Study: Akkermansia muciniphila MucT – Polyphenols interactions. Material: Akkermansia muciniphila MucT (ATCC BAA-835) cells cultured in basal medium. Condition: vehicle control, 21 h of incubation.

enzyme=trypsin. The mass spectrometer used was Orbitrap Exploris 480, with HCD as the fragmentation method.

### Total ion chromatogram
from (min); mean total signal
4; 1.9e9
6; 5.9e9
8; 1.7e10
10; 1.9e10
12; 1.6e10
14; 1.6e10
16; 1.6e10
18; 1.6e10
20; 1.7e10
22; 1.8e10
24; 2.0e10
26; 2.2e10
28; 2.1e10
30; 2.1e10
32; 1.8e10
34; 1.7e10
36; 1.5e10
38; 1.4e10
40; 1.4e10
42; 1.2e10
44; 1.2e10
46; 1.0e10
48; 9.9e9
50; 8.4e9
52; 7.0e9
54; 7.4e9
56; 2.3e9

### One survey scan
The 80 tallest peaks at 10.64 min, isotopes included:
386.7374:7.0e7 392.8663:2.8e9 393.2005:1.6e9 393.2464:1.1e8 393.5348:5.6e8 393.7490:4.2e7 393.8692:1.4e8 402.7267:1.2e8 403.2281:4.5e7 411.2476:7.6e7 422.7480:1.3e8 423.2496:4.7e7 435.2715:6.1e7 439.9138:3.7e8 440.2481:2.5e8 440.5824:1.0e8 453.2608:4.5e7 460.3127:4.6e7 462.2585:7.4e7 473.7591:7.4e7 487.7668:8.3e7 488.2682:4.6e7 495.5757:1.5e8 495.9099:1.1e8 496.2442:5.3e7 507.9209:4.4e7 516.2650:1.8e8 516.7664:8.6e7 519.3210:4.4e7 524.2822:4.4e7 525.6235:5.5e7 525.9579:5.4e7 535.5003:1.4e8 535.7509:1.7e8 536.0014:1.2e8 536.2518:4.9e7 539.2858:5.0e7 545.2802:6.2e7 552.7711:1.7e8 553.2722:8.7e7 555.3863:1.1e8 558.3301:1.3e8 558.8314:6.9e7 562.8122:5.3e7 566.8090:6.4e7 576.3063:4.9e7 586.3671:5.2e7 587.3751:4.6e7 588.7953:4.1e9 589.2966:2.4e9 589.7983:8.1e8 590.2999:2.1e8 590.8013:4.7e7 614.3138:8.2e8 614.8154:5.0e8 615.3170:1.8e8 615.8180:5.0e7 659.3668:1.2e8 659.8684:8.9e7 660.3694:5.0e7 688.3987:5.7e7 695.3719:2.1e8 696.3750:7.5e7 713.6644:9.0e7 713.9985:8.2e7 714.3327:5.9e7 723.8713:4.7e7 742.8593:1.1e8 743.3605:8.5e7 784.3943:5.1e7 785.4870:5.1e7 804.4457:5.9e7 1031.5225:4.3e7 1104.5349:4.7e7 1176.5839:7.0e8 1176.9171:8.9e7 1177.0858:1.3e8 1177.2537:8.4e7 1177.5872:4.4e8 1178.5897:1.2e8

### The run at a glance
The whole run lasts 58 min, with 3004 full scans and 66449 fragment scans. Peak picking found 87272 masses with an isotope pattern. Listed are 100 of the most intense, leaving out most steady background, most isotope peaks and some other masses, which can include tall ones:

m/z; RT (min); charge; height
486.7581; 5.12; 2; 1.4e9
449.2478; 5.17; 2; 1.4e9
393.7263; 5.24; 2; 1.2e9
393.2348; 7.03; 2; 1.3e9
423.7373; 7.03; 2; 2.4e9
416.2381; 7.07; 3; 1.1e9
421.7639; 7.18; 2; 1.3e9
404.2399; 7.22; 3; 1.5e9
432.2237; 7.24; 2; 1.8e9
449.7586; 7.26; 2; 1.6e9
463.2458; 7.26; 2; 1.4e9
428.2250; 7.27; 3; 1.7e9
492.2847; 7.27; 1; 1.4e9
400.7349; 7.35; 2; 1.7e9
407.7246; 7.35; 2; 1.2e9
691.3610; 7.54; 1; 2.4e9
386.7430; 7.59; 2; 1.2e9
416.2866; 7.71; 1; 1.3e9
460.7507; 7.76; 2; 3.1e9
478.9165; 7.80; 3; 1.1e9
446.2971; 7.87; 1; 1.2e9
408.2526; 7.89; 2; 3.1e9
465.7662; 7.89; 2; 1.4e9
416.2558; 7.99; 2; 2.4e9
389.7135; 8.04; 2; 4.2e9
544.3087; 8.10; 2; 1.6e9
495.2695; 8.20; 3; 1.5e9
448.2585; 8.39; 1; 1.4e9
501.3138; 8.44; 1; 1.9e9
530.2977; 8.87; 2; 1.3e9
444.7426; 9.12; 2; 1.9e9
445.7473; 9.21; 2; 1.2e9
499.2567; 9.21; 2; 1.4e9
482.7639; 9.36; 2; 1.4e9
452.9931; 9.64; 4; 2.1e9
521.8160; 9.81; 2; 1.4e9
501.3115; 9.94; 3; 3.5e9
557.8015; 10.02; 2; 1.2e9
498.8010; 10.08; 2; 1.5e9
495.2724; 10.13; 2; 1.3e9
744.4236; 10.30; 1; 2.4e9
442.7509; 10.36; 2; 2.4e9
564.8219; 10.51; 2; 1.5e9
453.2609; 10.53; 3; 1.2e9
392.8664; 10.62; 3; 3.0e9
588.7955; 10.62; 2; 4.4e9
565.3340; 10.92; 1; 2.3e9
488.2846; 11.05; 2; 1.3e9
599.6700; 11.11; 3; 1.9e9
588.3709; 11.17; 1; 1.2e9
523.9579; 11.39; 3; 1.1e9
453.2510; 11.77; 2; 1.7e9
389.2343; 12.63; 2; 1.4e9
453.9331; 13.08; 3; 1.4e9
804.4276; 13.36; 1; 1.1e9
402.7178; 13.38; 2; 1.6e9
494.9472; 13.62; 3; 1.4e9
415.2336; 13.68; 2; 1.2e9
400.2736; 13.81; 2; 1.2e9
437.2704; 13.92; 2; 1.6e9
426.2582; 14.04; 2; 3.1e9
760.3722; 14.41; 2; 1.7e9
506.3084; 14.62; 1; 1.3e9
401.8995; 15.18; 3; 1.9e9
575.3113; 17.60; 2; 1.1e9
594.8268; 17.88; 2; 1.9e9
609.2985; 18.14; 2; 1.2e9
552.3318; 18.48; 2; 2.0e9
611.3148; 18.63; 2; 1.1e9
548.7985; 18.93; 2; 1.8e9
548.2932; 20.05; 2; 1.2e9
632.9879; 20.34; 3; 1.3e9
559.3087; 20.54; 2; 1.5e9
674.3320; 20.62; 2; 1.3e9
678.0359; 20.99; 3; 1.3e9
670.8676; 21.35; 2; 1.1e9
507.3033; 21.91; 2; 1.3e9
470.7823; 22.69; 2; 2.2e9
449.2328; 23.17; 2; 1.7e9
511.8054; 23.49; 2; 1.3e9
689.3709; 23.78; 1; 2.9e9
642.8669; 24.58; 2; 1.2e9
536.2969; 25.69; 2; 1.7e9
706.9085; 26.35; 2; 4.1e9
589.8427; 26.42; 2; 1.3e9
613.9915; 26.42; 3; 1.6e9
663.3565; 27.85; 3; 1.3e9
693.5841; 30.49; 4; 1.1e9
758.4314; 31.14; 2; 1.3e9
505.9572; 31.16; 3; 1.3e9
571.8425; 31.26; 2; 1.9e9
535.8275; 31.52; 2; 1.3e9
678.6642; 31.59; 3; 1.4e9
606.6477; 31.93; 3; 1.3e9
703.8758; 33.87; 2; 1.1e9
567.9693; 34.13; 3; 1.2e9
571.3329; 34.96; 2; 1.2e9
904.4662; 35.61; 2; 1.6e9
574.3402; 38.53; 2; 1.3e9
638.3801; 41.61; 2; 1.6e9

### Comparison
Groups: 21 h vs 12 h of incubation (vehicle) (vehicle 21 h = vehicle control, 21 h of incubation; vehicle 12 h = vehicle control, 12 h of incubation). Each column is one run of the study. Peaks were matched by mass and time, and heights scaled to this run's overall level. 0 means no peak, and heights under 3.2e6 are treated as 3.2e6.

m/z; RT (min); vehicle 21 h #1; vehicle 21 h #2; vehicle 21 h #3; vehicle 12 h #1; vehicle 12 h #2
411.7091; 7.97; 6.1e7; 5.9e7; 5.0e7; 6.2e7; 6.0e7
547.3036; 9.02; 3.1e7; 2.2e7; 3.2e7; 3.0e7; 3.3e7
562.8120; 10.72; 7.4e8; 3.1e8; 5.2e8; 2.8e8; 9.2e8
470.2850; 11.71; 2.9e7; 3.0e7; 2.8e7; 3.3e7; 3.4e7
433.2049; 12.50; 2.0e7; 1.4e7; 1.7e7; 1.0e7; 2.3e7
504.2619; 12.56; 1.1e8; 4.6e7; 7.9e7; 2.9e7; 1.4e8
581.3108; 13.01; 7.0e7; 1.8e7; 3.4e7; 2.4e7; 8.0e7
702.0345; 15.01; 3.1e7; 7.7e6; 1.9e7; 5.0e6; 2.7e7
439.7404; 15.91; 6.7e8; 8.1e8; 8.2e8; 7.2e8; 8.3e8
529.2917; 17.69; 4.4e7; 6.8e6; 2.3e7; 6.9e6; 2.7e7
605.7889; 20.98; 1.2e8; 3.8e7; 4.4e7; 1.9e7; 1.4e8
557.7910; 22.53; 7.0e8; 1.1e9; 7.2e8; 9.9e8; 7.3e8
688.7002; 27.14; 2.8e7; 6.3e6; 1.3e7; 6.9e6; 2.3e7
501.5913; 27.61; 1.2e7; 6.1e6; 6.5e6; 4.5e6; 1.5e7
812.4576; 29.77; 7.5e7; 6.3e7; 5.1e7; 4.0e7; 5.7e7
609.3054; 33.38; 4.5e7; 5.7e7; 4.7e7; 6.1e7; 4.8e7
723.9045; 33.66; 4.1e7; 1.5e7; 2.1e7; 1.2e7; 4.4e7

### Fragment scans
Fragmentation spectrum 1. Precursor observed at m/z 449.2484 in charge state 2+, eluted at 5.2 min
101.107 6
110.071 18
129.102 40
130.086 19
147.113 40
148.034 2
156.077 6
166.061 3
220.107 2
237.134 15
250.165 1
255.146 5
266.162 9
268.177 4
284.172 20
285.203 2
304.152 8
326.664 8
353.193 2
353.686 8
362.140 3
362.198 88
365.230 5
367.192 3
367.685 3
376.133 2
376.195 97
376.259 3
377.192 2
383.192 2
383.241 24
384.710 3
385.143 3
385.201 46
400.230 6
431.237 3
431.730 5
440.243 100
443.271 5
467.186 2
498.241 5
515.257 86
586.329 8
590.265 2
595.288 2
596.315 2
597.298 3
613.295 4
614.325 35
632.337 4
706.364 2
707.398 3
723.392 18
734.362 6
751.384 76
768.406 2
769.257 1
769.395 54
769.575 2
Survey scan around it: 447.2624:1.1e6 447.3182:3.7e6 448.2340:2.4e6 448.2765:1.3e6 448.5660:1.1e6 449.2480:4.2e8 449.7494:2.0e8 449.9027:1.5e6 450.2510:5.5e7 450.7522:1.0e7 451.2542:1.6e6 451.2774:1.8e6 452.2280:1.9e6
Peak assignments: {"a1+": 101.107, "Imm-H": 110.071, "y1-H2O+": 129.102, "y1-NH3+": 130.086, "y1+": 147.113, "internal VH": 237.134, "y2-H2O+": 266.162, "b2-NH3+": 268.177, "y2+": 284.172, "b2+": 285.203, "y3-H2O+": 365.230, "b6-H2O++": 367.192, "b6-NH3++": 367.685, "b6++": 376.195, "y3+": 383.241, "y6++": 385.201, "b3+": 400.230, "p-H2O++": 440.243, "internal DDVH": 467.186, "b4+": 515.257, "a5+": 586.329, "y5-H2O+": 595.288, "b5-H2O+": 596.315, "b5-NH3+": 597.298, "y5+": 613.295, "b5+": 614.325, "a6+": 723.392, "b6-NH3+": 734.362, "b6+": 751.384, "y6+": 769.395}
Best match: KRDDVHK
ID confidence: secure, 99%

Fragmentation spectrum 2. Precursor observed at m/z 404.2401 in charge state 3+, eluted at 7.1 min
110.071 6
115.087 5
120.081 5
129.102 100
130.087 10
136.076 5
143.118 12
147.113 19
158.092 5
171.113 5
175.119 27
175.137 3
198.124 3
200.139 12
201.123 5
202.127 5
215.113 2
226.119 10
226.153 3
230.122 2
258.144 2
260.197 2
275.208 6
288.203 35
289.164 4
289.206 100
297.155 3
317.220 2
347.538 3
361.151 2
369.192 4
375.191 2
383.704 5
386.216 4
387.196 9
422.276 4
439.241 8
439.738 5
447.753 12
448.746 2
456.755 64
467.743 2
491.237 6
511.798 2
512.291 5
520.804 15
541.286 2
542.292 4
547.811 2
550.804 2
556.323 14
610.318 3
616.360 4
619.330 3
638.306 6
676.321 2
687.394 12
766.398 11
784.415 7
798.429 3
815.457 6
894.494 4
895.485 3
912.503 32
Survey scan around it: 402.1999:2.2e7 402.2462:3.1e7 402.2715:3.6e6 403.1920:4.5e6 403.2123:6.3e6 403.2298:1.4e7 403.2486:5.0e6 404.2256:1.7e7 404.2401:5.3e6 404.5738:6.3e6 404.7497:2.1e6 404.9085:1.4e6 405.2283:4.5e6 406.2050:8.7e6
Peak assignments: {"Imm-H": 110.071, "Imm-F": 120.081, "y1-H2O+": 129.102, "y1-NH3+": 130.087, "a2+": 143.118, "y1+": 147.113, "b2+": 171.113, "y2+": 275.208, "internal PQA": 297.155, "y9+++": 347.538, "b8-H2O++": 386.216, "y3+": 422.276, "y8++": 456.755, "internal PQAGH": 491.237, "y9-NH3++": 512.291, "y9++": 520.804, "y10-NH3++": 547.811, "y10++": 556.323, "y5+": 616.360, "internal PQAGHF": 638.306, "y6+": 687.394, "y7-NH3+": 798.429, "y7+": 815.457, "y8-NH3+": 895.485, "y8+": 912.503}
Best match: VAKPQAGHFKK
ID confidence: secure, 99%

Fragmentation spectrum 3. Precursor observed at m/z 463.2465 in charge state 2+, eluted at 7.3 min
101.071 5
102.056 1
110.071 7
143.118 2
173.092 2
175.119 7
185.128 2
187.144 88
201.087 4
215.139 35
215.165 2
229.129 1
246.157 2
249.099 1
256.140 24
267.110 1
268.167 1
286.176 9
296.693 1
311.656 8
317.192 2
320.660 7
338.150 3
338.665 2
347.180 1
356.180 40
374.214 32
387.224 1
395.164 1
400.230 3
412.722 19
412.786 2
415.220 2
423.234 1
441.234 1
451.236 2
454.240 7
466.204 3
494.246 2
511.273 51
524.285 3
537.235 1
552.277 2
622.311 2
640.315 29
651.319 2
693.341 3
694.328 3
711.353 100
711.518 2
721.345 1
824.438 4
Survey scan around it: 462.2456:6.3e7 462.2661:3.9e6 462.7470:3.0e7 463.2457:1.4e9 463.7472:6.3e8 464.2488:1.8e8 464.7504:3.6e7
Peak assignments: {"Imm-E": 102.056, "Imm-H": 110.071, "internal AE-CO": 173.092, "y1+": 175.119, "internal LA": 185.128, "a2+": 187.144, "internal AE": 201.087, "b2+": 215.139, "y2-NH3+": 229.129, "y2+": 246.157, "internal EH-H2O": 249.099, "y5++": 256.140, "internal EH": 267.110, "b3-H2O+": 268.167, "b3+": 286.176, "y6-H2O++": 311.656, "y3+": 317.192, "y6++": 320.660, "y7++": 356.180, "y4+": 374.214, "a4+": 387.224, "internal AEHG": 395.164, "y8++": 412.722, "b4+": 415.220, "p-H2O++": 454.240, "y5-NH3+": 494.246, "y5+": 511.273, "a5+": 524.285, "b5+": 552.277, "y6-H2O+": 622.311, "y6+": 640.315, "y7-H2O+": 693.341, "y7-NH3+": 694.328, "y7+": 711.353, "y8+": 824.438}
Best match: TLAEHGAAR
ID confidence: secure, 99%

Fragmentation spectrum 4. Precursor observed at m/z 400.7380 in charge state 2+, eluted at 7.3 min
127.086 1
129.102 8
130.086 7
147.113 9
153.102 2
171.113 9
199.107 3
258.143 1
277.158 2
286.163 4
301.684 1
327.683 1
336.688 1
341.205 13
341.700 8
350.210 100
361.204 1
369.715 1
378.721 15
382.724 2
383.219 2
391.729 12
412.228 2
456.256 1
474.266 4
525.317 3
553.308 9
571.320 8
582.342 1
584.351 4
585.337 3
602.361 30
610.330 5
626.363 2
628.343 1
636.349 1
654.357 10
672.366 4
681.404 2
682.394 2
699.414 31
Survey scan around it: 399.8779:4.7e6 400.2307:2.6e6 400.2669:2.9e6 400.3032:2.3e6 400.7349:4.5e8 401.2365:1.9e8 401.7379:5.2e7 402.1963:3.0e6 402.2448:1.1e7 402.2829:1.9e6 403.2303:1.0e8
Peak assignments: {"y1-H2O+": 129.102, "y1-NH3+": 130.086, "y1+": 147.113, "a2+": 171.113, "b2+": 199.107, "y2-H2O+": 258.143, "y5++": 301.684, "b6++": 327.683, "y6-H2O++": 341.205, "y6-NH3++": 341.700, "y6++": 350.210, "p-H2O++": 391.729, "b4+": 412.228, "internal GRLE": 456.256, "b5+": 525.317, "internal PGRLE": 553.308, "y5-H2O+": 584.351, "y5-NH3+": 585.337, "y5+": 602.361, "a6+": 626.363, "b6-H2O+": 636.349, "b6+": 654.357, "y6-H2O+": 681.404, "y6-NH3+": 682.394, "y6+": 699.414}
Best match: TPGRLEK
ID confidence: probable, 90%

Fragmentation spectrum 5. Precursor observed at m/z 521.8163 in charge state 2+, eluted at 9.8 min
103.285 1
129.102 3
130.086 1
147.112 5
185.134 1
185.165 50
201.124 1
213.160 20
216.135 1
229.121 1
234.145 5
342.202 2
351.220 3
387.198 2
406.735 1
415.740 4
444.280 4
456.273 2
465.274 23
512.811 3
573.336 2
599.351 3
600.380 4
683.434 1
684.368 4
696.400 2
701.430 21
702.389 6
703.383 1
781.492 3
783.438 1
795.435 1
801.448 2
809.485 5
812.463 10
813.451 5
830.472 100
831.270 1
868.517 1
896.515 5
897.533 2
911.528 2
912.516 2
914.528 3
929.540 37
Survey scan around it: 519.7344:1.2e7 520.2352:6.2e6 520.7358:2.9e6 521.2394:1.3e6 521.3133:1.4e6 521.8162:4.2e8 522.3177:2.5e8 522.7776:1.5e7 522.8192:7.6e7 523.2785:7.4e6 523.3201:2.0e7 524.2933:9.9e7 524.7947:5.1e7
Peak assignments: {"y1-H2O+": 129.102, "y1-NH3+": 130.086, "y1+": 147.112, "a2+": 185.165, "internal LS": 201.124, "b2+": 213.160, "y2-H2O+": 216.135, "y2+": 234.145, "b3+": 342.202, "y6++": 351.220, "internal ETR": 387.198, "y7-H2O++": 406.735, "y7++": 415.740, "y4+": 444.280, "y8-H2O++": 456.273, "y8++": 465.274, "p-H2O++": 512.811, "b5+": 599.351, "y5+": 600.380, "b6+": 696.400, "y6+": 701.430, "a7+": 781.492, "b7+": 809.485, "y7-H2O+": 812.463, "y7-NH3+": 813.451, "y7+": 830.472, "b8+": 896.515, "y8-H2O+": 911.528, "y8-NH3+": 912.516, "y8+": 929.540}
Best match: IVETRPLSK
ID confidence: secure, 99%

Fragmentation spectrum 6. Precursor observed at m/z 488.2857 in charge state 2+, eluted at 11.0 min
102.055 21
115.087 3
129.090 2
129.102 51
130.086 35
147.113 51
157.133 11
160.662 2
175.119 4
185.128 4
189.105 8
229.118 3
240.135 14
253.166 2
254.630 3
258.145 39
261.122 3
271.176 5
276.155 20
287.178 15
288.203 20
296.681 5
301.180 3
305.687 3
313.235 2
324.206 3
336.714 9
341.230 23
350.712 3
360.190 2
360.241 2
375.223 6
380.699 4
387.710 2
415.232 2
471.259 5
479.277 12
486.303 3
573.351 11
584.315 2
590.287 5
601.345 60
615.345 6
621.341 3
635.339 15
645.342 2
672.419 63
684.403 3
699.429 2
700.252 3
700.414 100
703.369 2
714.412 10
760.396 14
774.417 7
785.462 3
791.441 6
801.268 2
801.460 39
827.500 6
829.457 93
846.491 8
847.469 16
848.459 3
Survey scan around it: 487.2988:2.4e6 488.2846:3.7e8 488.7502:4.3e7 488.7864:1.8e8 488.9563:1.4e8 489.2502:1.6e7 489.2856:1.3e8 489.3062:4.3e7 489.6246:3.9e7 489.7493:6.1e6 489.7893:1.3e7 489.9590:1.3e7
Peak assignments: {"Imm-E": 102.055, "y1-H2O+": 129.102, "y1-NH3+": 130.086, "y1+": 147.113, "a2+": 157.133, "b2+": 185.128, "internal VE": 229.118, "y2-H2O+": 258.145, "internal PY": 261.122, "y2+": 276.155, "b5++": 301.180, "a3+": 313.235, "b3-NH3+": 324.206, "b3+": 341.230, "b6++": 350.712, "internal PYV": 360.190, "y3+": 375.223, "y6-NH3++": 387.710, "b7++": 415.232, "p-H2O++": 479.277, "a5+": 573.351, "b5-NH3+": 584.315, "b5+": 601.345, "y5+": 635.339, "a6+": 672.419, "b6+": 700.414, "y6-NH3+": 774.417, "y6+": 791.441, "a7+": 801.460, "b7+": 829.457}
Best match: ALRPYVEK
ID confidence: secure, 99%
Probably co-isolated: QGKNPLIVEGKGPK (3+, m/z 488.96): y5+ 486.303, y6+ 615.345, y7+ 714.412, y8+ 827.500

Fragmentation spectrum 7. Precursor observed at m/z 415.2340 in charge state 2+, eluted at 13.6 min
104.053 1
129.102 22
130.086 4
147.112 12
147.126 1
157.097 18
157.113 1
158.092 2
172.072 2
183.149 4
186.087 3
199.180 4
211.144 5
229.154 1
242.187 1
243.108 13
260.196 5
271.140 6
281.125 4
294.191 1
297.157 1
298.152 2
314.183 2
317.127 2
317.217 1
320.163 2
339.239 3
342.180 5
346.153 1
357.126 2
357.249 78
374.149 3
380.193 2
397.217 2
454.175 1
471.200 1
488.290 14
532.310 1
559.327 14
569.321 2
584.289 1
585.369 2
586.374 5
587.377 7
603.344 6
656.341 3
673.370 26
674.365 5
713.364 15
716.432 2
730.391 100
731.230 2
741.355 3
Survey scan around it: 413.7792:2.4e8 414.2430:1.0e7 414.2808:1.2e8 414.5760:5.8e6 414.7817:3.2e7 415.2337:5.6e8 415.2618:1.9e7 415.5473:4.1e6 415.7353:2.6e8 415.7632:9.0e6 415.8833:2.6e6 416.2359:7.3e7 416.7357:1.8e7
Peak assignments: {"Imm-M": 104.053, "a2+": 129.102, "y1-NH3+": 130.086, "y1+": 147.112, "b2+": 157.097, "internal NA-CO": 158.092, "internal GN": 172.072, "internal PL-CO": 183.149, "internal NA": 186.087, "internal PL": 211.144, "y2-H2O+": 242.187, "internal GNA": 243.108, "y2+": 260.196, "b3+": 271.140, "a4+": 314.183, "internal NAM": 317.127, "y3-H2O+": 339.239, "b4+": 342.180, "y3+": 357.249, "internal GNAM": 374.149, "y4+": 488.290, "y5+": 559.327, "y6-NH3+": 656.341, "y6+": 673.370, "y7-NH3+": 713.364, "y7+": 730.391}
Best match: VGNAMPLK
ID confidence: secure, 99%

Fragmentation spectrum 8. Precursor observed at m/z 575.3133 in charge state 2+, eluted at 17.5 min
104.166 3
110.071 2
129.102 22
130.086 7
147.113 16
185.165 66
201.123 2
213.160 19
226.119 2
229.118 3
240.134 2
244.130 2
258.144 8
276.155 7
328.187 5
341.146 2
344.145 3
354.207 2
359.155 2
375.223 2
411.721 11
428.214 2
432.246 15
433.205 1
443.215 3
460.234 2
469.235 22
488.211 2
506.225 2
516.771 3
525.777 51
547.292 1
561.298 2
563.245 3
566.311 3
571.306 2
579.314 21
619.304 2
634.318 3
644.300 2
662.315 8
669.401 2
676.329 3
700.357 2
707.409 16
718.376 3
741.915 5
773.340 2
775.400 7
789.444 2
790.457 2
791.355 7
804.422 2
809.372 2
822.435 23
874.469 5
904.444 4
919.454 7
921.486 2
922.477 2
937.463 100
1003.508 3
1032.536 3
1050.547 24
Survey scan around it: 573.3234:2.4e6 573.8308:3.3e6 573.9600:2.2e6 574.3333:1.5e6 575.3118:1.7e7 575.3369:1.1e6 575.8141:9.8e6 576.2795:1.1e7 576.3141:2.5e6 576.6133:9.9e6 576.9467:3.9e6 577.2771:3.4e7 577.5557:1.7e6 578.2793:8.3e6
Peak assignments: {"y1-H2O+": 129.102, "y1-NH3+": 130.086, "y1+": 147.113, "a2+": 185.165, "internal LD-CO": 201.123, "b2+": 213.160, "internal LD": 229.118, "internal DK": 244.130, "y2-H2O+": 258.144, "y2+": 276.155, "b3+": 328.187, "internal LDD": 344.145, "y6++": 354.207, "internal DDK": 359.155, "y3+": 375.223, "y7++": 411.721, "y4+": 432.246, "internal FGVE": 433.205, "b4+": 443.215, "y8-H2O++": 460.234, "y8++": 469.235, "internal DDKF": 506.225, "y9-H2O++": 516.771, "y9++": 525.777, "y5-H2O+": 561.298, "p-H2O++": 566.311, "b5+": 571.306, "y5+": 579.314, "y6+": 707.409, "b6+": 718.376, "b7+": 775.400, "y7-H2O+": 804.422, "y7+": 822.435, "b8+": 874.469, "y8-H2O+": 919.454, "y8+": 937.463, "b9+": 1003.508, "y9-H2O+": 1032.536, "y9+": 1050.547}
Best match: VLDDKFGVEK
ID confidence: secure, 99%

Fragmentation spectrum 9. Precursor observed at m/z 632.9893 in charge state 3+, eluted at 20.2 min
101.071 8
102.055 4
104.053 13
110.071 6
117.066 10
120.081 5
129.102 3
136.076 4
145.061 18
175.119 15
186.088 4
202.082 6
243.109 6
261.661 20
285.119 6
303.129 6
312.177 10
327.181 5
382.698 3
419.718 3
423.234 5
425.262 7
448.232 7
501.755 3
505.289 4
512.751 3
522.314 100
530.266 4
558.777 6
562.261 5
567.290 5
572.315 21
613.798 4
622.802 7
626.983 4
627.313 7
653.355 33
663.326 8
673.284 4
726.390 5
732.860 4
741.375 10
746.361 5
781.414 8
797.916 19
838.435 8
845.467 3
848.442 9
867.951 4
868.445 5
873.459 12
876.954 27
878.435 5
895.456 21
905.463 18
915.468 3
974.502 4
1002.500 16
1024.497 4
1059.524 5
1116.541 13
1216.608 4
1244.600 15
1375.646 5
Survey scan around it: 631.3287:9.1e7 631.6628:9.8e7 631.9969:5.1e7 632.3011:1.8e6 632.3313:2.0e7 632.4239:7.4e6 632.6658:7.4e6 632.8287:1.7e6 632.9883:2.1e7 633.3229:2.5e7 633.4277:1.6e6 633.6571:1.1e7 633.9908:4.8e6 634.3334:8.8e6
Peak assignments: {"Imm-Q": 101.071, "Imm-E": 102.055, "Imm-M": 104.053, "Imm-H": 110.071, "a2+": 117.066, "Imm-F": 120.081, "b2+": 145.061, "y1+": 175.119, "internal GQ": 186.088, "b3+": 202.082, "internal GGQ": 243.109, "y4++": 261.661, "b4-H2O+": 285.119, "b4+": 303.129, "y2+": 312.177, "y5++": 327.181, "y6-NH3++": 382.698, "y7++": 419.718, "y3+": 425.262, "y8++": 448.232, "b10++": 501.755, "y4-NH3+": 505.289, "y9++": 512.751, "y4+": 522.314, "b11++": 530.266, "b12++": 558.777, "b6+": 572.315, "b13-H2O++": 613.798, "b13++": 622.802, "p-H2O+++": 626.983, "p-NH3+++": 627.313, "y5+": 653.355, "y12++": 663.326, "b8+": 726.390, "y13-NH3++": 732.860, "y13++": 741.375, "y6+": 781.414, "y14++": 797.916, "y7+": 838.435, "a9+": 845.467, "y15++": 848.442, "y16-H2O++": 867.951, "y16-NH3++": 868.445, "b9+": 873.459, "y16++": 876.954, "y8-NH3+": 878.435, "y8+": 895.456, "y17++": 905.463, "a10+": 974.502, "b10+": 1002.500, "y9+": 1024.497, "b11+": 1059.524, "b12+": 1116.541, "a13+": 1216.608, "b13+": 1244.600, "b14+": 1375.646}
Best match: SGGTIRPGFEGGQMPLHR
ID confidence: secure, 99%

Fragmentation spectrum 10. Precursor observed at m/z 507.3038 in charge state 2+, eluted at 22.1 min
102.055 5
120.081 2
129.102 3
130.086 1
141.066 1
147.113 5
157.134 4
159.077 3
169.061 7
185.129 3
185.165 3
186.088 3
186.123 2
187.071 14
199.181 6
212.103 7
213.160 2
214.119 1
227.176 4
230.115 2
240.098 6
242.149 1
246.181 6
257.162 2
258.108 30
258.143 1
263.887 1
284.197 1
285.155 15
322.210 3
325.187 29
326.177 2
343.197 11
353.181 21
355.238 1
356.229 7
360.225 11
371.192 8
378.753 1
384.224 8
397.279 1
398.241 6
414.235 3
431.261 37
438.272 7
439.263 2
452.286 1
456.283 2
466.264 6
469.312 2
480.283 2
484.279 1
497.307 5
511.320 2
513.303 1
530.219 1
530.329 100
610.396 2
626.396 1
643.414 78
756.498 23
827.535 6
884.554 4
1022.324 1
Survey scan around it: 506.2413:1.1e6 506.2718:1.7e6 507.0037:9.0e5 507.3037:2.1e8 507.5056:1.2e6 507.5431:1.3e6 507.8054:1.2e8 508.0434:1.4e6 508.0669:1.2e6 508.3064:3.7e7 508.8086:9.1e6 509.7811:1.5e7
Peak assignments: {"a1+": 102.055, "y1-H2O+": 129.102, "y1-NH3+": 130.086, "y1+": 147.113, "internal AL-CO": 157.134, "a2+": 159.077, "b2-H2O+": 169.061, "internal AL": 185.129, "internal IV-CO": 185.165, "internal AN": 186.088, "internal NV-CO": 186.123, "b2+": 187.071, "internal LI-CO": 199.181, "internal IV": 213.160, "internal NV": 214.119, "internal LI": 227.176, "a3+": 230.115, "b3-H2O+": 240.098, "internal GAL": 242.149, "y2+": 246.181, "b3+": 258.108, "internal IVA": 284.197, "internal VAN": 285.155, "y6++": 322.210, "y3-NH3+": 343.197, "b4-H2O+": 353.181, "y3+": 360.225, "b4+": 371.192, "y7++": 378.753, "internal VANV": 384.224, "internal ALIV": 397.279, "internal IVAN": 398.241, "y4-NH3+": 414.235, "y4+": 431.261, "a5+": 456.283, "b5-H2O+": 466.264, "b5+": 484.279, "y5-NH3+": 513.303, "y5+": 530.329, "y6+": 643.414, "y7+": 756.498, "y8+": 827.535, "y9+": 884.554}
Best match: EGALIVANVK
ID confidence: secure, 99%

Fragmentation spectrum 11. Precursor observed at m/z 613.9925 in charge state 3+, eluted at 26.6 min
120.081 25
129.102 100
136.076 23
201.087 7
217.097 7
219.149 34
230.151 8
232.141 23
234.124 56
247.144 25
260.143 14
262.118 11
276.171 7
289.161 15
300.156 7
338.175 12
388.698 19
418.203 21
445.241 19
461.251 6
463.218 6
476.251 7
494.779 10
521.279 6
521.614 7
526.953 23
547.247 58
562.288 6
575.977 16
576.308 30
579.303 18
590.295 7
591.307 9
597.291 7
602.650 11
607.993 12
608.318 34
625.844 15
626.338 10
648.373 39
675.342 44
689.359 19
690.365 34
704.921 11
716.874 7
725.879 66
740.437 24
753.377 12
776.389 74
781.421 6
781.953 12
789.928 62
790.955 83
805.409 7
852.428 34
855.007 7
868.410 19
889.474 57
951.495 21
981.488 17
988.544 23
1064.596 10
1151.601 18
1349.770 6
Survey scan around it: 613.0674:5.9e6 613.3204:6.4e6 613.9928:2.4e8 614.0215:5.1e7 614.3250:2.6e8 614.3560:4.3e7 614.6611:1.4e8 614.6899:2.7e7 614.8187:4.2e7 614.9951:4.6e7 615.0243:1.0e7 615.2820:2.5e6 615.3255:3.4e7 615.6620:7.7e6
Peak assignments: {"Imm-F": 120.081, "Imm-Y": 136.076, "internal AE": 201.087, "internal TK": 230.151, "y2+": 232.141, "a2+": 234.124, "b2+": 262.118, "internal FK": 276.171, "y3+": 289.161, "internal AEV": 300.156, "y6++": 338.175, "y7++": 388.698, "y4+": 418.203, "y8++": 445.241, "b4+": 461.251, "internal AEVY": 463.218, "b8++": 476.251, "y9++": 494.779, "y14+++": 526.953, "y5+": 547.247, "y15+++": 575.977, "y10++": 576.308, "b5+": 590.295, "p-H2O+++": 607.993, "p-NH3+++": 608.318, "y11++": 625.844, "y6+": 675.342, "b6+": 689.359, "y12++": 690.365, "y13-H2O++": 716.874, "y13++": 725.879, "y7+": 776.389, "y14-NH3++": 781.421, "y14++": 789.928, "b7+": 852.428, "y8+": 889.474, "b8+": 951.495, "y9+": 988.544, "y10+": 1151.601}
Best match: NFKAEVYVLTKEEGGR
ID confidence: secure, 99%

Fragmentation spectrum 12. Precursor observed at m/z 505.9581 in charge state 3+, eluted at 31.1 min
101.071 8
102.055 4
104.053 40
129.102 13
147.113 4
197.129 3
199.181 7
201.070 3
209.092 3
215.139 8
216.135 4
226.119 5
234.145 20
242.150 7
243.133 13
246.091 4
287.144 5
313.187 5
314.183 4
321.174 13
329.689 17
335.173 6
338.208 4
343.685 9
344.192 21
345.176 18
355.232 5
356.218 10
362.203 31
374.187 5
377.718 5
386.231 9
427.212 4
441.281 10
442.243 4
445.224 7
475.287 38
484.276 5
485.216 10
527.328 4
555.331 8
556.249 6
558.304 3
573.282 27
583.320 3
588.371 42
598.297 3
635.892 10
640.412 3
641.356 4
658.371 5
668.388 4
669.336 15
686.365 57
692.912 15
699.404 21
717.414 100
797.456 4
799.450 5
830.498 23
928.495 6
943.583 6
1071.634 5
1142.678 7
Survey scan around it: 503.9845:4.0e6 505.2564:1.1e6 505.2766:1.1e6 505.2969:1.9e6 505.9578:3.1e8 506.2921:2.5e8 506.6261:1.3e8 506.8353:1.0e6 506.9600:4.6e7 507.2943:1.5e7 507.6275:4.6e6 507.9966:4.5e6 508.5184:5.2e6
Peak assignments: {"Imm-Q": 101.071, "Imm-E": 102.055, "Imm-M": 104.053, "y1-H2O+": 129.102, "y1+": 147.113, "internal IE-CO": 215.139, "y2-H2O+": 216.135, "y2+": 234.145, "internal QL": 242.150, "internal IE": 243.133, "b2+": 246.091, "b5++": 287.144, "internal AQL": 313.187, "internal NKA": 314.183, "b6-NH3++": 335.173, "internal LIE-H2O": 338.208, "b6++": 343.685, "y3-H2O+": 344.192, "y3-NH3+": 345.176, "internal QLI": 355.232, "internal LIE": 356.218, "y3+": 362.203, "b3+": 374.187, "b4-H2O+": 427.212, "internal KAQL": 441.281, "internal NKAQ": 442.243, "b4+": 445.224, "y4+": 475.287, "internal QLIE": 484.276, "b5-NH3+": 556.249, "b5+": 573.282, "y5+": 588.371, "y11++": 635.892, "a6+": 658.371, "b6-NH3+": 669.336, "b6+": 686.365, "y12++": 692.912, "y6-H2O+": 699.404, "y6+": 717.414, "b7+": 799.450, "y7+": 830.498, "b8+": 928.495, "y8+": 943.583, "y9+": 1071.634, "y10+": 1142.678}
Best match: MNKAQLIELIQSK
ID confidence: secure, 99%

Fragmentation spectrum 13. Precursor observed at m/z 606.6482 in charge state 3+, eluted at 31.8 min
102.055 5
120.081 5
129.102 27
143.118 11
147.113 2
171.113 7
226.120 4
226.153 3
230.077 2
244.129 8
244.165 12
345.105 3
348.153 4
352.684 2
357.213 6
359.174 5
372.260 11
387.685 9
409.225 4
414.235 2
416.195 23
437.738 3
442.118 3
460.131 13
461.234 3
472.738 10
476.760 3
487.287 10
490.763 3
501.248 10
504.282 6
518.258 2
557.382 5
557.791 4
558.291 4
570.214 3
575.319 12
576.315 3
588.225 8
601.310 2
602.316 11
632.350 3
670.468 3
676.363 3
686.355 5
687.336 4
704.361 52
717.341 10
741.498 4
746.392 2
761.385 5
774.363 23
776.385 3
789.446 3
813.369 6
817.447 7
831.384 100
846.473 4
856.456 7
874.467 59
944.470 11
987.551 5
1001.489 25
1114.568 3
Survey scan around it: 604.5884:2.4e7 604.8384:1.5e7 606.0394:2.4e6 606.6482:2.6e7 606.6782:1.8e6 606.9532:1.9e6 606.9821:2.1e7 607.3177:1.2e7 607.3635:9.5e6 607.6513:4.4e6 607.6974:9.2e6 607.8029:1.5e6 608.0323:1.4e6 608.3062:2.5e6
Peak assignments: {"Imm-E": 102.055, "Imm-F": 120.081, "y1-H2O+": 129.102, "internal LG-CO": 143.118, "y1+": 147.113, "internal LG": 171.113, "b2-H2O+": 226.120, "y2-H2O+": 226.153, "internal GGD": 230.077, "b2+": 244.129, "y2+": 244.165, "internal GGDD": 345.105, "internal FAE": 348.153, "b6++": 352.684, "b3+": 357.213, "y6++": 359.174, "y3+": 372.260, "y7++": 387.685, "b7++": 409.225, "y8++": 416.195, "b8++": 437.738, "y9++": 472.738, "y4+": 487.287, "y10++": 501.248, "b4+": 504.282, "y11++": 557.791, "b5-NH3+": 558.291, "b5+": 575.319, "y5+": 602.316, "a6+": 676.363, "b6-H2O+": 686.355, "b6-NH3+": 687.336, "b6+": 704.361, "y6+": 717.341, "y7+": 774.363, "a7+": 789.446, "y8-H2O+": 813.369, "b7+": 817.447, "y8+": 831.384, "a8+": 846.473, "b8-H2O+": 856.456, "b8+": 874.467, "y9+": 944.470, "b9+": 987.551, "y10+": 1001.489, "y11+": 1114.568}
Best match: KDIFAELGLGGDDDKPK
ID confidence: secure, 99%

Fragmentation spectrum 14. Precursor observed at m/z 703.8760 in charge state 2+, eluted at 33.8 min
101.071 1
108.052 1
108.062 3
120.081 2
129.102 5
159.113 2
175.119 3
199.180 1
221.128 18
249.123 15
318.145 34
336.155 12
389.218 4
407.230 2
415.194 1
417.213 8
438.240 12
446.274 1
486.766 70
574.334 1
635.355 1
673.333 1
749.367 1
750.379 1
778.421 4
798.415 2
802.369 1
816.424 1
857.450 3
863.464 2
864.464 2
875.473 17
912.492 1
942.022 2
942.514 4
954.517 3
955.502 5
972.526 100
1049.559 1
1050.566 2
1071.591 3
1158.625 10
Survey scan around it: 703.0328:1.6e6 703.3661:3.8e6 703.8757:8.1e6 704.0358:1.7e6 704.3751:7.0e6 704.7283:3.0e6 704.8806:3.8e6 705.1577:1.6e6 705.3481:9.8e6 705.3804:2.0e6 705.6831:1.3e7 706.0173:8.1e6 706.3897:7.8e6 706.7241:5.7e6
Peak assignments: {"Imm-Q": 101.071, "Imm-F": 120.081, "y1+": 175.119, "a2+": 221.128, "b2+": 249.123, "b3-H2O+": 318.145, "b3+": 336.155, "b4-H2O+": 417.213, "y8++": 438.240, "y4+": 446.274, "y9++": 486.766, "y5+": 574.334, "y7+": 778.421, "y8+": 875.473, "y9-H2O+": 954.517, "y9-NH3+": 955.502, "y9+": 972.526, "y10+": 1071.591, "y11+": 1158.625}
Best match: TFSVPPGFQSALR
ID confidence: secure, 99%

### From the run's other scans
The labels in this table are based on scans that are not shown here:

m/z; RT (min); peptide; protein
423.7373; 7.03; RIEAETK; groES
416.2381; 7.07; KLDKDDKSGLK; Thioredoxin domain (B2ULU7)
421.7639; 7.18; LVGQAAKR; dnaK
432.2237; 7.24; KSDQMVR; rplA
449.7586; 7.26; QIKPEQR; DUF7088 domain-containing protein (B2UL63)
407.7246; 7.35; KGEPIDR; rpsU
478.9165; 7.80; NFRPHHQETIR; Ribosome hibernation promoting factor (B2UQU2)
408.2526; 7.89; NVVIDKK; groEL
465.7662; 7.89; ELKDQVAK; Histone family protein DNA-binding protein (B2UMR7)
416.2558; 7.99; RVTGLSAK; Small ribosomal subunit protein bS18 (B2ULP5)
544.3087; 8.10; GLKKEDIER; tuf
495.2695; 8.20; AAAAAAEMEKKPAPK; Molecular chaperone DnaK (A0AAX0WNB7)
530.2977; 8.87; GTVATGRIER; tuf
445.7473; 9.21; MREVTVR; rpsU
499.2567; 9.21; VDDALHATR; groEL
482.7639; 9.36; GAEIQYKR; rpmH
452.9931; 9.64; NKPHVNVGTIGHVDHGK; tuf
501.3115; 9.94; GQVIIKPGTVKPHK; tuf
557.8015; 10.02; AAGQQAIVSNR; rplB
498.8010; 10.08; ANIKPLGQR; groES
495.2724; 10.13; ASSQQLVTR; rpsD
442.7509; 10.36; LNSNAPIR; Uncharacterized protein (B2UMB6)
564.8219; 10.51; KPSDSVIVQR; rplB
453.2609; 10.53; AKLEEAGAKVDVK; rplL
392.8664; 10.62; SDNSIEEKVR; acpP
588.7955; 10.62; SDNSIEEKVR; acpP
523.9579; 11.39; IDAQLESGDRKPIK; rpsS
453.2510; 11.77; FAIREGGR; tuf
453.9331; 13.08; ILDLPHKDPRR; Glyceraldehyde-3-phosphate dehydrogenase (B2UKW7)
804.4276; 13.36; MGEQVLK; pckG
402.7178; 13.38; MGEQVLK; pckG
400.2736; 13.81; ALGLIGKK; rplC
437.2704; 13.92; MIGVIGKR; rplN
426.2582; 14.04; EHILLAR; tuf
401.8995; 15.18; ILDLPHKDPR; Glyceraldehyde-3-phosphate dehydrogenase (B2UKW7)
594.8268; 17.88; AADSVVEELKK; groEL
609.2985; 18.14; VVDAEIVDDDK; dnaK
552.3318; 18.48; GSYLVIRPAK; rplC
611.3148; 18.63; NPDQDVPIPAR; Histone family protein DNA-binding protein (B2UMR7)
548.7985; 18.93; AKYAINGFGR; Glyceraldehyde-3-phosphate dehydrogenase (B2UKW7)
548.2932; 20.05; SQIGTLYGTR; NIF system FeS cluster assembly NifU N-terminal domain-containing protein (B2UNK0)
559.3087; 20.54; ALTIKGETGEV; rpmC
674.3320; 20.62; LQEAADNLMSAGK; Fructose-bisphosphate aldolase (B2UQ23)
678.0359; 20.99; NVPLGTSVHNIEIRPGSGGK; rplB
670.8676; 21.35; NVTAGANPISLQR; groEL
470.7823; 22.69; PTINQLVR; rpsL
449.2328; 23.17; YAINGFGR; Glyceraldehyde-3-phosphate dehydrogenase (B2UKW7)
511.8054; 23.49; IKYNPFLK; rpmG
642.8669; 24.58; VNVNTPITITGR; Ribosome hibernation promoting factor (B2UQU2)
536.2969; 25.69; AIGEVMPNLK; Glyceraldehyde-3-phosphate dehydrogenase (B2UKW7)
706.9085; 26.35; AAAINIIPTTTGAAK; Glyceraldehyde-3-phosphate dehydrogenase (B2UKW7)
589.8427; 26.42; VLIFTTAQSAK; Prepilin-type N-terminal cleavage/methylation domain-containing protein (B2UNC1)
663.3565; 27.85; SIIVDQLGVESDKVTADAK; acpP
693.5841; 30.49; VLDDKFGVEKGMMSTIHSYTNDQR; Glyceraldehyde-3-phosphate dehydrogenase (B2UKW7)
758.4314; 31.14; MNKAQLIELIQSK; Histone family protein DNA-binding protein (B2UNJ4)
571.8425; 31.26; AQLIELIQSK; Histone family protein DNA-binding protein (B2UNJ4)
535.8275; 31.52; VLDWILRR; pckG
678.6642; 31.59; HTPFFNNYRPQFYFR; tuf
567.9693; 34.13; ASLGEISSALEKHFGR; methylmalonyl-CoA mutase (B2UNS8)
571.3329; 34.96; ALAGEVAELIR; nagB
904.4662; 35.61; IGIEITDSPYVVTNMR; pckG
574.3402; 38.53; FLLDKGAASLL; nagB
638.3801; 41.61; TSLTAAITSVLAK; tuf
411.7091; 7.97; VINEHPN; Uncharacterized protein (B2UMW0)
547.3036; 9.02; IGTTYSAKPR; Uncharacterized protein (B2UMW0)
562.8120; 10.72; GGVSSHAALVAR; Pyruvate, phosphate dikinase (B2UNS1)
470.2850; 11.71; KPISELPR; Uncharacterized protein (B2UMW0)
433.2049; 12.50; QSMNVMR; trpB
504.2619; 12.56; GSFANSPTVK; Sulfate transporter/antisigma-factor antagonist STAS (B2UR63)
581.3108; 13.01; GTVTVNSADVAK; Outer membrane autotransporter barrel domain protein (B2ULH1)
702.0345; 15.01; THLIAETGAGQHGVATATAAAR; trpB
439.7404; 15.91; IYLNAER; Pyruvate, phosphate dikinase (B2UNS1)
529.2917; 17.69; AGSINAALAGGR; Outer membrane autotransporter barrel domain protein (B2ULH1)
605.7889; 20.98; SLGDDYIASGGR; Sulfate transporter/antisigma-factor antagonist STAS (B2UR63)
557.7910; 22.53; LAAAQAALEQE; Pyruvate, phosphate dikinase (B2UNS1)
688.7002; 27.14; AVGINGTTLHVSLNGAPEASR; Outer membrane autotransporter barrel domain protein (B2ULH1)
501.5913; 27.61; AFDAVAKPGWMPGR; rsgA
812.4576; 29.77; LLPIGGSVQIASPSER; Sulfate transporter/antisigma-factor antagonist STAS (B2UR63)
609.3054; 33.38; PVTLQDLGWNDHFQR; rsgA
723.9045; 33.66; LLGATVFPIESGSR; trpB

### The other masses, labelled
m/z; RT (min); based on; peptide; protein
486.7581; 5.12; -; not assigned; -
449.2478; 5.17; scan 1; KRDDVHK; rpsG
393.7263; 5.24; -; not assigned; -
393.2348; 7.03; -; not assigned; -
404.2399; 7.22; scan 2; VAKPQAGHFKK; rplC
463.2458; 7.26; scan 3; TLAEHGAAR; Transcriptional regulator, DeoR family (B2UNT6)
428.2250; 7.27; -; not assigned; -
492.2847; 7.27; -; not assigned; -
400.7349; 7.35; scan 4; TPGRLEK; rpmG
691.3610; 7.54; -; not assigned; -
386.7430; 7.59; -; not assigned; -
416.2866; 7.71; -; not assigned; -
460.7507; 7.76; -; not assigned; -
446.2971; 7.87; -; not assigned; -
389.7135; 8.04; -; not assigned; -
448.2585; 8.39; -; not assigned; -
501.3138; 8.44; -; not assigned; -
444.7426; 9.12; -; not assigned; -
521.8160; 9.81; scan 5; IVETRPLSK; rpsQ
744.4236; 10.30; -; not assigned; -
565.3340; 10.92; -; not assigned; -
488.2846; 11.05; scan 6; ALRPYVEK; rplQ
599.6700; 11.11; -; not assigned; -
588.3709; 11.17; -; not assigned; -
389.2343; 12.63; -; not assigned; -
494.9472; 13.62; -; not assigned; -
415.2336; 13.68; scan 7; VGNAMPLK; rplB
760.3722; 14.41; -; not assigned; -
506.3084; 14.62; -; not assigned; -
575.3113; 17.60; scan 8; VLDDKFGVEK; Glyceraldehyde-3-phosphate dehydrogenase (B2UKW7)
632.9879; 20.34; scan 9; SGGTIRPGFEGGQMPLHR; rplO
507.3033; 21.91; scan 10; EGALIVANVK; groEL
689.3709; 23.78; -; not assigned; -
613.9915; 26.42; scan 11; NFKAEVYVLTKEEGGR; tuf
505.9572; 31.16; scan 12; MNKAQLIELIQSK; Histone family protein DNA-binding protein (B2UNJ4)
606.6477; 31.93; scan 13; KDIFAELGLGGDDDKPK; rpsK
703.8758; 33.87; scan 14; TFSVPPGFQSALR; Type II and III secretion system protein (B2UR39)

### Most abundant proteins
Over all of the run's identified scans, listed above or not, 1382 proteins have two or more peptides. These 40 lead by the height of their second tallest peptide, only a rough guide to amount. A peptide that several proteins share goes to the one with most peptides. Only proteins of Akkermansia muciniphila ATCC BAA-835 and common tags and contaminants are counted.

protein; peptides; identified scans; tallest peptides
Elongation factor Tu (tuf, B2UQY9); 72; 329; 3.5e9 3.1e9 2.1e9
Chaperonin GroEL (groEL, B2UKV8); 115; 482; 3.1e9 1.9e9 1.9e9
Glyceraldehyde-3-phosphate dehydrogenase (Amuc_1417, B2UKW7); 52; 192; 4.1e9 1.9e9 1.8e9
Phosphoenolpyruvate carboxykinase [GTP] (pckG, B2URF0); 86; 286; 1.6e9 1.6e9 1.3e9
Large ribosomal subunit protein uL3 (rplC, B2UMU0); 44; 99; 2.0e9 1.5e9 1.2e9
Co-chaperonin GroES (groES, B2UKV7); 14; 20; 2.4e9 1.5e9 3.7e8
Large ribosomal subunit protein uL2 (rplB, B2UMT7); 60; 156; 1.5e9 1.3e9 1.2e9
Histone family protein DNA-binding protein (Amuc_1896, B2UNJ4); 24; 104; 1.9e9 1.3e9 5.1e8
Large ribosomal subunit protein bL33 (rpmG, B2ULP6); 11; 29; 1.7e9 1.3e9 3.6e8
Acyl carrier protein (acpP, B2UQS2); 8; 19; 4.4e9 1.3e9 3.7e7
Chaperone protein DnaK (dnaK, B2UKV6); 64; 151; 1.3e9 1.2e9 9.8e8
Glucosamine-6-phosphate deaminase (nagB, B2UN29); 32; 91; 1.3e9 1.2e9 8.1e8
Small ribosomal subunit protein bS21 (rpsU, B2UNE2); 20; 56; 1.2e9 1.2e9 6.5e8
Large ribosomal subunit protein uL15 (rplO, B2UQM8); 35; 83; 1.3e9 1.1e9 8.5e8
Histone family protein DNA-binding protein (Amuc_0281, B2UMR7); 15; 42; 1.4e9 1.1e9 7.5e8
Ribosome hibernation promoting factor (Amuc_0999, B2UQU2); 23; 40; 1.2e9 1.1e9 8.0e8
Uncharacterized protein (Amuc_0883, B2UQI1); 10; 24; 1.1e9 1.1e9 4.1e8
Thioredoxin domain (Amuc_0147, B2ULU7); 57; 135; 1.1e9 9.9e8 8.7e8
Small ribosomal subunit protein uS5 (rpsE, A0A2N8I790); 52; 113; 1.1e9 9.9e8 9.0e8
Small ribosomal subunit protein uS19 (rpsS, B2UMT6); 18; 39; 1.1e9 9.7e8 9.2e8
Small ribosomal subunit protein uS7 (rpsG, B2UMU3); 34; 84; 1.4e9 9.5e8 9.1e8
Large ribosomal subunit protein uL1 (rplA, B2UQY5); 36; 142; 1.8e9 9.4e8 8.0e8
Prepilin-type N-terminal cleavage/methylation domain-containing protein (Amuc_0394, B2UNC1); 28; 59; 1.3e9 9.4e8 7.6e8
Fructose-bisphosphate aldolase (Amuc_0721, B2UQ23); 44; 103; 1.3e9 8.9e8 6.7e8
Transcriptional regulator, DeoR family (Amuc_0468, B2UNT6); 28; 69; 1.4e9 8.9e8 7.0e8
Succinate--CoA ligase [ADP-forming] subunit beta (sucC, B2UMH5); 40; 73; 1.0e9 8.8e8 4.8e8
Type II and III secretion system protein (Amuc_1098, B2UR39); 43; 161; 1.1e9 8.6e8 8.0e8
methylmalonyl-CoA mutase (Amuc_1983, B2UNS8); 73; 143; 1.2e9 8.6e8 6.0e8
Large ribosomal subunit protein uL13 (rplM, B2URH4); 26; 81; 1.0e9 8.6e8 7.5e8
Small ribosomal subunit protein uS4 (rpsD, B2UNG3); 36; 152; 1.3e9 8.5e8 7.1e8
Large ribosomal subunit protein uL5 (rplE, B2UQM3); 47; 109; 8.5e8 8.4e8 7.9e8
Small ribosomal subunit protein uS17 (rpsQ, B2UMT0); 18; 41; 1.4e9 8.4e8 6.2e8
Uncharacterized protein (CXT95_01455, A0A2N8IXS5); 14; 25; 8.1e8 7.9e8 3.3e8
Large ribosomal subunit protein bL32 (rpmF, B2UMG0); 9; 32; 1.0e9 7.7e8 4.8e8
Large ribosomal subunit protein bL34 (rpmH, B2URJ7); 9; 11; 1.4e9 7.7e8 1.2e8
Small ribosomal subunit protein uS10 (rpsJ, B2UMU1); 19; 44; 8.9e8 7.6e8 6.7e8
Large ribosomal subunit protein bL9 (rplI, B2URE5); 19; 69; 1.0e9 7.5e8 7.4e8
Phosphoglycerate kinase (pgk, B2UKW8); 58; 127; 9.0e8 7.4e8 6.5e8
Small ribosomal subunit protein uS13 (rpsM, B2UNG5); 25; 67; 7.9e8 7.4e8 3.6e8
Large ribosomal subunit protein bL12 (rplL, B2UQY3); 16; 45; 1.2e9 7.3e8 5.3e8

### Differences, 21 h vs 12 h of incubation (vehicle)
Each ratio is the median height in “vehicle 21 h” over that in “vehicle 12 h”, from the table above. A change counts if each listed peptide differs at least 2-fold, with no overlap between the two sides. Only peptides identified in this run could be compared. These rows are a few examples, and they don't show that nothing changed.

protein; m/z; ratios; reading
Tryptophan synthase beta chain (trpB, B2ULG9); 723.9045, 702.0345, 433.2049; 0.75, 1.2, 1; no clear difference
Uncharacterized protein (Amuc_0326, B2UMW0); 411.7091, 547.3036, 470.2850; 0.97, 0.98, 0.87; no clear difference
Sulfate transporter/antisigma-factor antagonist STAS (Amuc_1122, B2UR63); 605.7889, 504.2619, 812.4576; 0.55, 0.93, 1.3; no clear difference
Outer membrane autotransporter barrel domain protein (Amuc_1537, B2ULH1); 581.3108, 529.2917, 688.7002; 0.65, 1.4, 0.87; no clear difference
Pyruvate, phosphate dikinase (Amuc_1974, B2UNS1); 562.8120, 557.7910, 439.7404; 0.87, 0.84, 1; no clear difference
Small ribosomal subunit biogenesis GTPase RsgA (rsgA, B2UNU0); 609.3054, 501.5913; 0.86, 0.667; no clear difference